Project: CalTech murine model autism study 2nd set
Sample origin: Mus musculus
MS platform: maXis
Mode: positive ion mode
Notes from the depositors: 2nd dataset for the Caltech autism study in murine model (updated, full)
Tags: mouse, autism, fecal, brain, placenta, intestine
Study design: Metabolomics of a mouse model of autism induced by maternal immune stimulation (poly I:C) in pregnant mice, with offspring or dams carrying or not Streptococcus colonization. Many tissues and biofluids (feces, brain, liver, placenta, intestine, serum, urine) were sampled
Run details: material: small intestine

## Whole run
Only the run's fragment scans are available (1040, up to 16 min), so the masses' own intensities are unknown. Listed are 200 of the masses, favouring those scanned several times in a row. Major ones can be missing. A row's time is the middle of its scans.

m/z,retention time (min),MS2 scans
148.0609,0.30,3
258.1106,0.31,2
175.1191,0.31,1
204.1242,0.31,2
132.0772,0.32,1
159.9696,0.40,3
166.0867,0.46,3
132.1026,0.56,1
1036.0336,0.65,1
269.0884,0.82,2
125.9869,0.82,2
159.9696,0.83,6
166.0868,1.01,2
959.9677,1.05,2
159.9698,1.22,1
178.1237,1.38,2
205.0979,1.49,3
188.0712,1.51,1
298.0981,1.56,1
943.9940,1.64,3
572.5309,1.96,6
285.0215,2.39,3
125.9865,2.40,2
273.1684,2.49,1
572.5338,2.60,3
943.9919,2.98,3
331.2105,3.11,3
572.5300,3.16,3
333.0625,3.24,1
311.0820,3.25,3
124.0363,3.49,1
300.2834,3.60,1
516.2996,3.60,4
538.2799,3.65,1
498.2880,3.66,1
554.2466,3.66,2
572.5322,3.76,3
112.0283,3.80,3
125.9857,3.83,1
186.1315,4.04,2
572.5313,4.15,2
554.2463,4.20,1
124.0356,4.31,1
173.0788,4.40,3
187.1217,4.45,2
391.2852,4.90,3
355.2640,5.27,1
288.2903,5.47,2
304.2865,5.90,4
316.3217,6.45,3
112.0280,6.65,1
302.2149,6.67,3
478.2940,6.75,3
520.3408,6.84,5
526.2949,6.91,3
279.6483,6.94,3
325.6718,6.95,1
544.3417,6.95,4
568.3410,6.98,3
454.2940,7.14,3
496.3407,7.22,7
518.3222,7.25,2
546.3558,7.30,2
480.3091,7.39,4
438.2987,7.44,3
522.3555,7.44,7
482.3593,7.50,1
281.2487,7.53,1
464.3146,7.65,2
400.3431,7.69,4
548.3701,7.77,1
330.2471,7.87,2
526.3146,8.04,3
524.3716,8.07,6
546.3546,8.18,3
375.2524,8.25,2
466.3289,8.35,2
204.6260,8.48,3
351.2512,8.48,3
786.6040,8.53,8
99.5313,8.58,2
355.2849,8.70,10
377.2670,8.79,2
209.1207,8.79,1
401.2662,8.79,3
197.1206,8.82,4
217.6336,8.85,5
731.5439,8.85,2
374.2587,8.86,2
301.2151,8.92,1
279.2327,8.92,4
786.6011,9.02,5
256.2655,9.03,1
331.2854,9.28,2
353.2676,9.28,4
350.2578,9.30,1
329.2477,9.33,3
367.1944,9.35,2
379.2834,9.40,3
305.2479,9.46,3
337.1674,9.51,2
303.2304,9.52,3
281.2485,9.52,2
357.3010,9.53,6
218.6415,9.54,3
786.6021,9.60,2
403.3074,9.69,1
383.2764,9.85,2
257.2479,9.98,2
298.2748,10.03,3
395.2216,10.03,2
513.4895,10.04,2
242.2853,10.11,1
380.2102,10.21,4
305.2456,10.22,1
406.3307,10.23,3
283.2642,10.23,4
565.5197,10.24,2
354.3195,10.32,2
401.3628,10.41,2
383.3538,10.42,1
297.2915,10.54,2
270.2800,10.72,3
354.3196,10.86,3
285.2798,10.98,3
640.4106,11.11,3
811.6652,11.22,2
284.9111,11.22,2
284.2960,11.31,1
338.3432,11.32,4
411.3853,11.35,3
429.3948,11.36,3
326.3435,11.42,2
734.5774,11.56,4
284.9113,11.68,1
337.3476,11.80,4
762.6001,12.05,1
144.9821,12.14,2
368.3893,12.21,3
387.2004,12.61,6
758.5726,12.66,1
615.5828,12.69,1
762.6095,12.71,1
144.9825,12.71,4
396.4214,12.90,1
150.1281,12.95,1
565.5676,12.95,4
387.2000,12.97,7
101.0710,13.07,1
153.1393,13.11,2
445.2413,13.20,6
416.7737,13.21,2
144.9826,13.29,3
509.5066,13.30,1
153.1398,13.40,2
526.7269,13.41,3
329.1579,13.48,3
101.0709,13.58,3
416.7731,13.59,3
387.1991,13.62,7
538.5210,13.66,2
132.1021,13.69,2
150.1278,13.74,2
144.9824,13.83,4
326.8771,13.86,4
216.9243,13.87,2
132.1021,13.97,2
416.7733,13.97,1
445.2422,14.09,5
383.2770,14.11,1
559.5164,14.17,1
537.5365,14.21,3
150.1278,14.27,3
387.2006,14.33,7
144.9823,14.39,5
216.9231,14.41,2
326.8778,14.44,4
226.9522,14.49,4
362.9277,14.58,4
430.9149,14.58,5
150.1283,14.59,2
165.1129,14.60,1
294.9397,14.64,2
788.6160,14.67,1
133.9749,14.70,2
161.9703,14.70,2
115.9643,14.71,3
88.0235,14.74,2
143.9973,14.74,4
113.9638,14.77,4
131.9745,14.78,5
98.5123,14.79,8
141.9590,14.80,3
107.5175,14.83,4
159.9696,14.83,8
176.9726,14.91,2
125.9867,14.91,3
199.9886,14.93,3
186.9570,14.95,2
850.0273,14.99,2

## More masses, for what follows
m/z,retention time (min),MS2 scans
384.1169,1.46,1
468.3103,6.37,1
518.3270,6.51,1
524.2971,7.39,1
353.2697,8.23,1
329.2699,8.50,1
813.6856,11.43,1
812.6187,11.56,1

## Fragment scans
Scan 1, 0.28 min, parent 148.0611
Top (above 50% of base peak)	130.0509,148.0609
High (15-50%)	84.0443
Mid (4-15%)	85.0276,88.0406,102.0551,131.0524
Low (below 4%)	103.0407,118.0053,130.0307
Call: [M+H]+ of C5H9NO4: glutamic acid, NC(CCC(=O)O)C(=O)O. Class: Carboxylic acids and derivatives.
Peaks: 84.0443: C4H6NO+ (loss of CH2O2 + H2O); 85.0276: C4H5O2+ (loss of CH5NO2); 88.0406: C3H6NO2+ (loss of C2H4O2); 102.0551: C4H8NO2+ (loss of CH2O2); 130.0509: C5H8NO3+ (loss of H2O); 148.0609: C5H10NO4+ precursor
Possible structures for C5H9NO4 [M+H]+ (probability): glutamic acid, NC(CCC(=O)O)C(=O)O 0.91; none of these 0.09

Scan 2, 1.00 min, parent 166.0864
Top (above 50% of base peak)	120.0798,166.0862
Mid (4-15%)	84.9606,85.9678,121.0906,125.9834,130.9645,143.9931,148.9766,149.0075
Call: [M+H]+ of C9H11NO2: Phenylalanine, NC(Cc1ccccc1)C(=O)O. A better scan would help confirm this.
Peaks: 120.0798: C8H10N+ phenylalanine immonium; 166.0862: C9H12NO2+ precursor
Possible structures for C9H11NO2 [M+H]+ (probability): Phenylalanine, NC(Cc1ccccc1)C(=O)O 0.90; none of these 0.10

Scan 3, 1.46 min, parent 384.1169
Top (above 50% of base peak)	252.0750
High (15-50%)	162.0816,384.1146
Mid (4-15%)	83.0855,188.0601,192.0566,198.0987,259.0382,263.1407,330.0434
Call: [M+H]+ of C14H17N5O8; best candidate, uncertain: S-N6-succinyladenosine, O=C(O)CC(Nc1ncnc2c1ncn2C1OC(CO)C(O)C1O)C(=O)O. Class: Purine nucleosides.
Peaks: 83.0855: C6H11+; 384.1146: C14H18N5O8+ precursor
Possible structures for C14H17N5O8 [M+H]+ (probability): S-N6-succinyladenosine, O=C(O)CC(Nc1ncnc2c1ncn2C1OC(CO)C(O)C1O)C(=O)O 0.56; none of these 0.44

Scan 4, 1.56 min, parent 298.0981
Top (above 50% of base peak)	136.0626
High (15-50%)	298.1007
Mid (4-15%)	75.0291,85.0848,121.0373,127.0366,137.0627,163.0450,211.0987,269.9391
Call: [M+H]+ of C11H15N5O3S; a weak lead is 5'-methylthioadenosine, CSCC1OC(n2cnc3c(N)ncnc32)C(O)C1O or something close to it.
Peaks: 136.0626: C5H6N5+ (loss of C6H10O3S); 137.0627: C5H13O2S+ (loss of C6H3N5O); 163.0450: C9H9NS+•; 298.1007: C11H16N5O3S+ precursor
Possible structures for C11H15N5O3S [M+H]+ (probability): 5'-methylthioadenosine, CSCC1OC(n2cnc3c(N)ncnc32)C(O)C1O 0.37; none of these 0.63

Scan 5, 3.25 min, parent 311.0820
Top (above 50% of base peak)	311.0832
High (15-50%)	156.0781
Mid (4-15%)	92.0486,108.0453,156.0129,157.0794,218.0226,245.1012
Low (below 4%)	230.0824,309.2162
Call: [M+H]+ of C12H14N4O4S, probably Sulfadimethoxine, COc1cc(NS(=O)(=O)c2ccc(N)cc2)nc(OC)n1.
Peaks: 92.0486: C6H6N+ from *c1ccc(N)cc1; 108.0453: C6H6NO+; 156.0129: C6H6NO2S+ from *S(=O)(=O)c1ccc(N)cc1; 218.0226: C6H8N3O4S+ from *S(=O)(=O)Nc1cc(OC)nc(OC)n1; 311.0832: C12H15N4O4S+ precursor
Possible structures for C12H14N4O4S [M+H]+ (probability): Sulfadimethoxine, COc1cc(NS(=O)(=O)c2ccc(N)cc2)nc(OC)n1 0.78; sulphamoprine, COc1cc(OC)nc(NS(=O)(=O)c2ccc(N)cc2)n1 0.14; Sulfadoxine, COc1ncnc(NS(=O)(=O)c2ccc(N)cc2)c1OC 0.04; none of these 0.04

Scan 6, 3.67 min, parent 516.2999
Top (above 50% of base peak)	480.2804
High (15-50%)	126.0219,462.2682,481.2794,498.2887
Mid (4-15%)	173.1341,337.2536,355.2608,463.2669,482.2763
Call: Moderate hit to taurohyocholic acid, CC(CCC(=O)NCCS(=O)(=O)O)C1CCC2C3C(O)C(O)C4CC(O)CCC4(C)C3CCC12C; C26H45NO7S as [M+H]+. The formula is firmer than the structure.
Peaks: 126.0219: C2H8NO3S+; 337.2536: C24H33O+; 462.2682: C26H40NO4S+ (loss of 3 H2O); 480.2804: C26H42NO5S+ (loss of 2 H2O); 498.2887: C26H44NO6S+ (loss of H2O)

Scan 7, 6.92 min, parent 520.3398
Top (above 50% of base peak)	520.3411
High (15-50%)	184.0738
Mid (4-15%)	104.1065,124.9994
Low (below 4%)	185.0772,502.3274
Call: [M+H]+ of LPC 18:2, C26H50NO7P (rule-based lipid annotation).
Peaks: 104.1065: C5H14NO+; 124.9994: C2H6O4P+; 184.0738: C5H15NO4P+; 502.3274: C26H49NO6P+ (loss of H2O); 520.3411: C26H51NO7P+ precursor

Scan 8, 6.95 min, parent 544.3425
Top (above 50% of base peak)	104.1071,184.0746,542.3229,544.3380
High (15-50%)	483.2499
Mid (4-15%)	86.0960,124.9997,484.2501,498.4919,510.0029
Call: Lipid: LPC 20:4 (C28H50NO7P, [M+H]+).
Peaks: 86.0960: C5H12N+; 104.1071: C5H14NO+; 124.9997: C2H6O4P+; 544.3380: C28H51NO7P+ precursor

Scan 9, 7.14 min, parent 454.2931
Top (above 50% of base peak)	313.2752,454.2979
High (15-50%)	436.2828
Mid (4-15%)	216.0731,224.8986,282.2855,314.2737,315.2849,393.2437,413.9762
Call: Level 3: LPE 16:0 | C21H44NO7P | [M+H]+.
Peaks: 313.2752: C19H37O3+ (loss of C2H8NO4P); 393.2437: C19H38O6P+ (loss of C2H7NO); 436.2828: C21H43NO6P+ (loss of H2O); 454.2979: C21H45NO7P+ precursor

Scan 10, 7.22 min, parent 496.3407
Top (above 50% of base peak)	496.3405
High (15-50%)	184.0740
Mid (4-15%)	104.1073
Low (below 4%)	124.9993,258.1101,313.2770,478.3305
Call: LPC 16:0, C24H50NO7P, [M+H]+; lysophosphatidylcholine by its class-specific fragments.
Peaks: 104.1073: C5H14NO+; 124.9993: C2H6O4P+; 184.0740: C5H15NO4P+; 258.1101: C8H21NO6P+; 478.3305: C24H49NO6P+ (loss of H2O); 496.3405: C24H51NO7P+ precursor

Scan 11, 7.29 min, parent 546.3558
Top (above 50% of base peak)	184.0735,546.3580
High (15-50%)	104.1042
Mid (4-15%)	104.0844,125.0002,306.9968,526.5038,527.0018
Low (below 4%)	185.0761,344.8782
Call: A weak lead: LPC 20:3, C28H52NO7P, [M+H]+.
Peaks: 125.0002: C2H6O4P+; 184.0735: C5H15NO4P+; 546.3580: C28H53NO7P+ precursor

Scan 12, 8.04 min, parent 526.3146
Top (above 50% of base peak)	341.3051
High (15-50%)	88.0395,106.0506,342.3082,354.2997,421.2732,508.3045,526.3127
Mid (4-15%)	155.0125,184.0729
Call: [M+H]+ of LPS 18:0, C24H48NO9P.
Peaks: 88.0395: C3H6NO2+; 106.0506: C3H8NO3+; 184.0729: C5H15NO4P+; 341.3051: C21H41O3+ (loss of C3H8NO6P); 354.2997: C21H40NO3+ (loss of C3H9O6P); 421.2732: C21H42O6P+ (loss of C3H7NO3); 508.3045: C24H47NO8P+ (loss of H2O); 526.3127: C24H49NO9P+ precursor

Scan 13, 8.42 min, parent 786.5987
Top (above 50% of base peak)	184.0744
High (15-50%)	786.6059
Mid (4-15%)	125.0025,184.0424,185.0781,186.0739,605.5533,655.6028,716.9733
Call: Fragments are those of a phosphatidylcholine. Mass fits PC 36:2, C44H84NO8P, as [M+H]+.
Peaks: 184.0744: C5H15NO4P+; 605.5533: C39H73O4+ (loss of C5H12NO4P); 786.6059: C44H85NO8P+ precursor

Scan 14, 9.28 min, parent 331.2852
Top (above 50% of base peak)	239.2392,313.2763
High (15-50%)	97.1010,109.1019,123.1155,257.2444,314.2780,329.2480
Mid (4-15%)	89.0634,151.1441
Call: A weak lead: MG 16:0, C19H38O4, [M+H]+.
Peaks: 97.1010: C7H13+; 109.1019: C8H13+; 239.2392: C16H31O+ (loss of C3H8O3); 313.2763: C19H37O3+ (loss of H2O)

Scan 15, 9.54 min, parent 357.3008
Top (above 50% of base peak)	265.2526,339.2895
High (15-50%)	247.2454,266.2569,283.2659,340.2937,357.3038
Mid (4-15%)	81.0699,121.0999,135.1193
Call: C21H40O4, [M+H]+: MG 18:1 or an isomer (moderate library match).
Peaks: 81.0699: C6H9+; 265.2526: C18H33O+ (loss of C3H8O3); 283.2659: C18H35O2+ (loss of C3H6O2); 339.2895: C21H39O3+ (loss of H2O); 357.3038: C21H41O4+ precursor

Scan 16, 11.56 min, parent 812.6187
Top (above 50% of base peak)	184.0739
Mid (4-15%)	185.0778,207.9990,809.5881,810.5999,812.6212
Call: Level 3: PC 38:3 | C46H86NO8P | [M+H]+. Sum composition; the individual chains are not resolved.
Peaks: 184.0739: C5H15NO4P+; 812.6212: C46H87NO8P+ precursor

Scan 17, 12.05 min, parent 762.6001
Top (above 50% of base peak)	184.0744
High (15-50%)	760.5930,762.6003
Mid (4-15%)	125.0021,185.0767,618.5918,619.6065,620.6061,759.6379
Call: PC 34:0, C42H84NO8P, [M+H]+; phosphatidylcholine by its class-specific fragments.
Peaks: 184.0744: C5H15NO4P+; 618.5918: C37H81NO3P+ (loss of C5H4O5); 619.6065: C41H79O3+ (loss of CH6NO5P); 762.6003: C42H85NO8P+ precursor

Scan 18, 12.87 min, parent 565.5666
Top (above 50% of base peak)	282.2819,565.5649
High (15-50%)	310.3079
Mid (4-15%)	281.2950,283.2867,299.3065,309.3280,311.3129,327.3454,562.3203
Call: [M+H]+ of C36H72N2O2; a weak lead is N-[2-(hexadecanoylamino)ethyl]octadecanamide, CCCCCCCCCCCCCCCCCC(=O)NCCNC(=O)CCCCCCCCCCCCCCC or something close to it.
Peaks: 281.2950: C18H37N2+; 282.2819: C18H36NO+; 299.3065: C18H39N2O+; 309.3280: C20H41N2+; 565.5649: C36H73N2O2+ precursor

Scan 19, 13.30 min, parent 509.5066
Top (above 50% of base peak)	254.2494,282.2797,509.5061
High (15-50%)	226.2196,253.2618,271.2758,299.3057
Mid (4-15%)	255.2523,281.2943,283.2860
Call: [M+H]+ of C32H64N2O2; a weak lead is N-[2-(tetradecanoylamino)ethyl]hexadecanamide, CCCCCCCCCCCCCCCC(=O)NCCNC(=O)CCCCCCCCCCCCC or something close to it. A better scan would help confirm this.
Peaks: 254.2494: C16H32NO+; 271.2758: C16H35N2O+; 281.2943: C18H37N2+; 282.2797: C18H36NO+; 299.3057: C18H39N2O+; 509.5061: C32H65N2O2+ precursor

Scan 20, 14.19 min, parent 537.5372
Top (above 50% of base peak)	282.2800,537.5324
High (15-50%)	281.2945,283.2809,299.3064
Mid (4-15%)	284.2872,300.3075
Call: [M+H]+ of C34H68N2O2; a weak lead is N-[2-(hexadecanoylamino)ethyl]hexadecanamide, CCCCCCCCCCCCCCCC(=O)NCCNC(=O)CCCCCCCCCCCCCCC or something close to it. A better scan would help confirm this.
Peaks: 281.2945: C18H37N2+; 282.2800: C18H36NO+; 299.3064: C18H39N2O+; 537.5324: C34H69N2O2+ precursor

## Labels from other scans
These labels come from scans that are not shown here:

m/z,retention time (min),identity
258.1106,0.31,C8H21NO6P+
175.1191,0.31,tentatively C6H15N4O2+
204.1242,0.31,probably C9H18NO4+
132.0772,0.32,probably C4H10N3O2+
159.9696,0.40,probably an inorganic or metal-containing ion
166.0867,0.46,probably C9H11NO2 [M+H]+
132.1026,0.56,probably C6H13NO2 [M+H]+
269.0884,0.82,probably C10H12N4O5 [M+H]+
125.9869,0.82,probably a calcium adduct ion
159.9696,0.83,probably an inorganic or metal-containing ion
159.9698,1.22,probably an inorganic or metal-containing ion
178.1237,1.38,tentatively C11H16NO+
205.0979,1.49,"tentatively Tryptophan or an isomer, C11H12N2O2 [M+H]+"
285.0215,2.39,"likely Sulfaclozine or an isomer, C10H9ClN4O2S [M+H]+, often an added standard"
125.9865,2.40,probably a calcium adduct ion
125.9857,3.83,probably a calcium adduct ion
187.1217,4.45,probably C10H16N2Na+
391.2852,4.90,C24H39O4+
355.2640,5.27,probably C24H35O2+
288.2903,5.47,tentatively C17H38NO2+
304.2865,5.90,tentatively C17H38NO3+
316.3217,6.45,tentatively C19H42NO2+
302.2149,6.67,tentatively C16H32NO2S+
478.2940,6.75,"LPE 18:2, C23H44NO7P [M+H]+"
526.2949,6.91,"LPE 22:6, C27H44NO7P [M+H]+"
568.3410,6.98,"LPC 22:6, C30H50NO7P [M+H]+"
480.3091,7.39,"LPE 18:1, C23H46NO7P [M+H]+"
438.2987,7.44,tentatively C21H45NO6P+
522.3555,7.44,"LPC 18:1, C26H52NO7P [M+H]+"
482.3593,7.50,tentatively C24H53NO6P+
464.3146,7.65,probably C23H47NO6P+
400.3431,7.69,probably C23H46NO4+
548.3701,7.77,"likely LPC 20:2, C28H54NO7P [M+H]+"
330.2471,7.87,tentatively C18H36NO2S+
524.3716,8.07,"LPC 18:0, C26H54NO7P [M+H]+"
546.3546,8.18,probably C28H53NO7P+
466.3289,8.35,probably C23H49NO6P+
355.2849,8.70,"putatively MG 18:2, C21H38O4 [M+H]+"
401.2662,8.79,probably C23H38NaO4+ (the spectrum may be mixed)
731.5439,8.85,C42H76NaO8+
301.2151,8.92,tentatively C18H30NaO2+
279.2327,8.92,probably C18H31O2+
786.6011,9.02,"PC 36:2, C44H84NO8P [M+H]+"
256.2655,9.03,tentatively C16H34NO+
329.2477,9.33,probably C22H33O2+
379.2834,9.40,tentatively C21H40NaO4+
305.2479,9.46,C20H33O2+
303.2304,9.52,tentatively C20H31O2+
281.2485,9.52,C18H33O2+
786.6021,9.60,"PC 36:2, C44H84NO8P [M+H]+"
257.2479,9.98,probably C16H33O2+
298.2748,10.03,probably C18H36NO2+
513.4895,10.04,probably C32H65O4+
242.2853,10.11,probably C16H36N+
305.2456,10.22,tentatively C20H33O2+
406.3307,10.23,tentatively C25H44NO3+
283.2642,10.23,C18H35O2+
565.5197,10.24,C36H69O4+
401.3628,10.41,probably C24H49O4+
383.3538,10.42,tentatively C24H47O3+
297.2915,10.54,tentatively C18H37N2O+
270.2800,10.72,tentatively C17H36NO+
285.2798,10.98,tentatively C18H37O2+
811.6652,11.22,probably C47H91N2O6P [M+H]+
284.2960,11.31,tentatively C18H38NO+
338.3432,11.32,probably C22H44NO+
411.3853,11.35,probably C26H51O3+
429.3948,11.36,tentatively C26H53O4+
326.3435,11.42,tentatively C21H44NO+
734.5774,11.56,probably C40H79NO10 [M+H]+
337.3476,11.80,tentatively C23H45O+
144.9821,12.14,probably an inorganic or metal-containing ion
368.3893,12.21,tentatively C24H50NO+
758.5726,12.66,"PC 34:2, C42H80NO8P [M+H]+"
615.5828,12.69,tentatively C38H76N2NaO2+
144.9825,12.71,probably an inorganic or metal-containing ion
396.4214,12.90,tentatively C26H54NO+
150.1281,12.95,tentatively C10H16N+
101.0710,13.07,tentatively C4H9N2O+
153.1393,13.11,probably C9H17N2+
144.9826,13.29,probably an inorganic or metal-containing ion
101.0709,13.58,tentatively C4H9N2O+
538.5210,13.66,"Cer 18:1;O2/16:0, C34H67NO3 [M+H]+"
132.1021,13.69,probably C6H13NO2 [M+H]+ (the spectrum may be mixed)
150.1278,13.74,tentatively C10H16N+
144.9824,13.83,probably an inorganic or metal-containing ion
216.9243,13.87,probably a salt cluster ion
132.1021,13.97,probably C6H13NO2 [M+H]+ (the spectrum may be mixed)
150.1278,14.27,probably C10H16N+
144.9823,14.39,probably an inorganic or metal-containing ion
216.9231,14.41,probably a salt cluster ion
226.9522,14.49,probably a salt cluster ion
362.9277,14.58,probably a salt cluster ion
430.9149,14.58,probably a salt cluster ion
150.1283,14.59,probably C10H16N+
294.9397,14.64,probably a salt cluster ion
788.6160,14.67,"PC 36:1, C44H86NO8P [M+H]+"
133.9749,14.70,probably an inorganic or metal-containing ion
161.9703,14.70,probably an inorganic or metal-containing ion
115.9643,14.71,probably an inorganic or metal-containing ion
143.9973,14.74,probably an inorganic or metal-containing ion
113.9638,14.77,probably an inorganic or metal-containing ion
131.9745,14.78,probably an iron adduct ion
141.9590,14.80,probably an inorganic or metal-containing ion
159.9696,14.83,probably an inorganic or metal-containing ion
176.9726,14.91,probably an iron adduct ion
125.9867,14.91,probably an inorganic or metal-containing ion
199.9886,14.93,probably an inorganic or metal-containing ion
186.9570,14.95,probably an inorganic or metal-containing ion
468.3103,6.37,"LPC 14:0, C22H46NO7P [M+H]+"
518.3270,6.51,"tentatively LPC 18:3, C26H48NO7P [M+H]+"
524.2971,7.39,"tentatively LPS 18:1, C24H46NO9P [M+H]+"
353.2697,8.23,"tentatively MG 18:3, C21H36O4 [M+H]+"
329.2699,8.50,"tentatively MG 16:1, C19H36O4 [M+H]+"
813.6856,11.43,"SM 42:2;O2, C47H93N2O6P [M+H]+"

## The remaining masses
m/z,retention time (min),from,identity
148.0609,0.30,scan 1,"glutamic acid, C5H9NO4 [M+H]+"
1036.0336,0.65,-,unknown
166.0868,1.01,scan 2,"likely Phenylalanine, C9H11NO2 [M+H]+"
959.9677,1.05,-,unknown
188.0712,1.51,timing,probably [M+H-NH3]+ of the molecule that gives 205.0979 (tentatively Tryptophan or an isomer)
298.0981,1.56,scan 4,"tentatively 5'-methylthioadenosine or an isomer, C11H15N5O3S [M+H]+"
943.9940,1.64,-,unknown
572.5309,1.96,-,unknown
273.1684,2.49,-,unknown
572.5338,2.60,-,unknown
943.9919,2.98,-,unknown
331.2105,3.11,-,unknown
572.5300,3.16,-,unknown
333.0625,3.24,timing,"probably [M+Na]+ of the molecule that gives 311.0820 (likely Sulfadimethoxine), often an added standard"
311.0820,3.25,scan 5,"likely Sulfadimethoxine, C12H14N4O4S [M+H]+, often an added standard"
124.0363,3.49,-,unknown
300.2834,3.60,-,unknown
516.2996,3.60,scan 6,"tentatively taurohyocholic acid or an isomer, C26H45NO7S [M+H]+"
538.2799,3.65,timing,probably [M+Na]+ of the molecule that gives 516.2996 (tentatively taurohyocholic acid or an isomer)
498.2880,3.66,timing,probably [M+H-H2O]+ of the molecule that gives 516.2996 (tentatively taurohyocholic acid or an isomer)
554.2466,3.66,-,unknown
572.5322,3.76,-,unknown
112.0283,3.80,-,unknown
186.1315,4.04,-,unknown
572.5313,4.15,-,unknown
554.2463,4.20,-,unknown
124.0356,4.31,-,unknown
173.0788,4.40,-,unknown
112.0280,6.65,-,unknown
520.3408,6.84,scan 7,"LPC 18:2, C26H50NO7P [M+H]+"
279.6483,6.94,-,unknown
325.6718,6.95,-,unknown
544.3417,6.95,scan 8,"LPC 20:4, C28H50NO7P [M+H]+"
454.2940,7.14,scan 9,"LPE 16:0, C21H44NO7P [M+H]+"
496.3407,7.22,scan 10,"LPC 16:0, C24H50NO7P [M+H]+"
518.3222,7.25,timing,probably [M+Na]+ of the molecule that gives 496.3407 (LPC 16:0)
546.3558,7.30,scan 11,"tentatively LPC 20:3, C28H52NO7P [M+H]+"
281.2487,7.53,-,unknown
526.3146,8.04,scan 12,"LPS 18:0, C24H48NO9P [M+H]+"
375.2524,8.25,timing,probably [M+Na]+ of the molecule that gives 353.2697 (tentatively MG 18:3)
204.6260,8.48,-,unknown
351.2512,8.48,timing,probably [M+Na]+ of the molecule that gives 329.2699 (tentatively MG 16:1)
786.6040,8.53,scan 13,"PC 36:2, C44H84NO8P [M+H]+"
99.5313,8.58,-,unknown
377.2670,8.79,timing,probably [M+Na]+ of the molecule that gives 355.2849 (putatively MG 18:2)
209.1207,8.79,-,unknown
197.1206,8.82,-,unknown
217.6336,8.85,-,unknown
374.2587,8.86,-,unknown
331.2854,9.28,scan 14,"tentatively MG 16:0, C19H38O4 [M+H]+"
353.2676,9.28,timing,probably [M+Na]+ of the molecule that gives 331.2854 (tentatively MG 16:0)
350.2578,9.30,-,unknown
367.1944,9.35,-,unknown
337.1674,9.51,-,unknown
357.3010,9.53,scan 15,"tentatively MG 18:1 or an isomer, C21H40O4 [M+H]+"
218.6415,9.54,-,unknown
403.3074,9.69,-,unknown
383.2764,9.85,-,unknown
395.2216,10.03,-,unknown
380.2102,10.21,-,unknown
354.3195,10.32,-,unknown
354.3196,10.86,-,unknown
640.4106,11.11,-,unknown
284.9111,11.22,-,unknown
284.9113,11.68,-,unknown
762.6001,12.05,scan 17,"PC 34:0, C42H84NO8P [M+H]+"
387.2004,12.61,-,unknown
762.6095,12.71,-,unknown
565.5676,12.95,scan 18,"tentatively N-[2-(hexadecanoylamino)ethyl]octadecanamide or an isomer, C36H72N2O2 [M+H]+, usually a lab contaminant"
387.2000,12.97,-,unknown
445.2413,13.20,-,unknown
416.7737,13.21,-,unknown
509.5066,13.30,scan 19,"tentatively N-[2-(tetradecanoylamino)ethyl]hexadecanamide or an isomer, C32H64N2O2 [M+H]+, usually a lab contaminant"
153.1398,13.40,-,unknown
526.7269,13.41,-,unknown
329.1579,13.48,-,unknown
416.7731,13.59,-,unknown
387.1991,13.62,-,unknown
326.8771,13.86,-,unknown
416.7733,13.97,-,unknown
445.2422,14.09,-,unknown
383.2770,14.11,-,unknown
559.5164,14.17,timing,"probably [M+Na]+ of the molecule that gives 537.5365 (tentatively N-[2-(hexadecanoylamino)ethyl]hexadecanamide or an isomer), usually a lab contaminant"
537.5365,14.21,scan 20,"tentatively N-[2-(hexadecanoylamino)ethyl]hexadecanamide or an isomer, C34H68N2O2 [M+H]+, usually a lab contaminant"
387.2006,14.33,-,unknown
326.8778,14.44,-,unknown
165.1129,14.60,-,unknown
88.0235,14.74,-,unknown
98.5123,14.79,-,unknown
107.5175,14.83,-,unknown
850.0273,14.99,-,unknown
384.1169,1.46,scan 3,"tentatively S-N6-succinyladenosine, C14H17N5O8 [M+H]+"
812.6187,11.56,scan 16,"PC 38:3, C46H86NO8P [M+H]+"

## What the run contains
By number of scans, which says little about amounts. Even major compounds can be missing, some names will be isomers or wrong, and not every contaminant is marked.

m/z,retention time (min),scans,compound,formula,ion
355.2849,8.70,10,putatively MG 18:2,C21H38O4,[M+H]+
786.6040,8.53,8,PC 36:2,C44H84NO8P,[M+H]+
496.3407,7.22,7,LPC 16:0,C24H50NO7P,[M+H]+
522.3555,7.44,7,LPC 18:1,C26H52NO7P,[M+H]+
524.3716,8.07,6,LPC 18:0,C26H54NO7P,[M+H]+
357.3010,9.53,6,tentatively MG 18:1 or an isomer,C21H40O4,[M+H]+
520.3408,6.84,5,LPC 18:2,C26H50NO7P,[M+H]+
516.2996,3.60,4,tentatively taurohyocholic acid or an isomer,C26H45NO7S,[M+H]+
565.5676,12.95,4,"tentatively N-[2-(hexadecanoylamino)ethyl]octadecanamide or an isomer, usually a lab contaminant",C36H72N2O2,[M+H]+
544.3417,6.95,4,LPC 20:4,C28H50NO7P,[M+H]+
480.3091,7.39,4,LPE 18:1,C23H46NO7P,[M+H]+
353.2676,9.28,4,tentatively MG 16:0,C19H38O4,probably [M+Na]+
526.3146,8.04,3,LPS 18:0,C24H48NO9P,[M+H]+
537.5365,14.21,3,"tentatively N-[2-(hexadecanoylamino)ethyl]hexadecanamide or an isomer, usually a lab contaminant",C34H68N2O2,[M+H]+
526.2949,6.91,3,LPE 22:6,C27H44NO7P,[M+H]+
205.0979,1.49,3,tentatively Tryptophan or an isomer,C11H12N2O2,[M+H]+
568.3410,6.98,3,LPC 22:6,C30H50NO7P,[M+H]+
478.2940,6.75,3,LPE 18:2,C23H44NO7P,[M+H]+
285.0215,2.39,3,"likely Sulfaclozine or an isomer, often an added standard",C10H9ClN4O2S,[M+H]+
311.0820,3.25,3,"likely Sulfadimethoxine, often an added standard",C12H14N4O4S,[M+H]+
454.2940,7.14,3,LPE 16:0,C21H44NO7P,[M+H]+
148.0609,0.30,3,glutamic acid,C5H9NO4,[M+H]+
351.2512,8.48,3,tentatively MG 16:1,C19H36O4,probably [M+Na]+
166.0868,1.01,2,likely Phenylalanine,C9H11NO2,[M+H]+
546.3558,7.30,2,tentatively LPC 20:3,C28H52NO7P,[M+H]+
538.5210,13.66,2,Cer 18:1;O2/16:0,C34H67NO3,[M+H]+
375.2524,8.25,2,tentatively MG 18:3,C21H36O4,probably [M+Na]+
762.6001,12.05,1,PC 34:0,C42H84NO8P,[M+H]+
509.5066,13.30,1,"tentatively N-[2-(tetradecanoylamino)ethyl]hexadecanamide or an isomer, usually a lab contaminant",C32H64N2O2,[M+H]+
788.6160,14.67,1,PC 36:1,C44H86NO8P,[M+H]+
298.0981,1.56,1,tentatively 5'-methylthioadenosine or an isomer,C11H15N5O3S,[M+H]+
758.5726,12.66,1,PC 34:2,C42H80NO8P,[M+H]+
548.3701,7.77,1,likely LPC 20:2,C28H54NO7P,[M+H]+
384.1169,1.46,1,tentatively S-N6-succinyladenosine,C14H17N5O8,[M+H]+
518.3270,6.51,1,tentatively LPC 18:3,C26H48NO7P,[M+H]+
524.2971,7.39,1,tentatively LPS 18:1,C24H46NO9P,[M+H]+
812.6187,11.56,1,PC 38:3,C46H86NO8P,[M+H]+
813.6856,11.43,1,SM 42:2;O2,C47H93N2O6P,[M+H]+
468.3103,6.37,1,LPC 14:0,C22H46NO7P,[M+H]+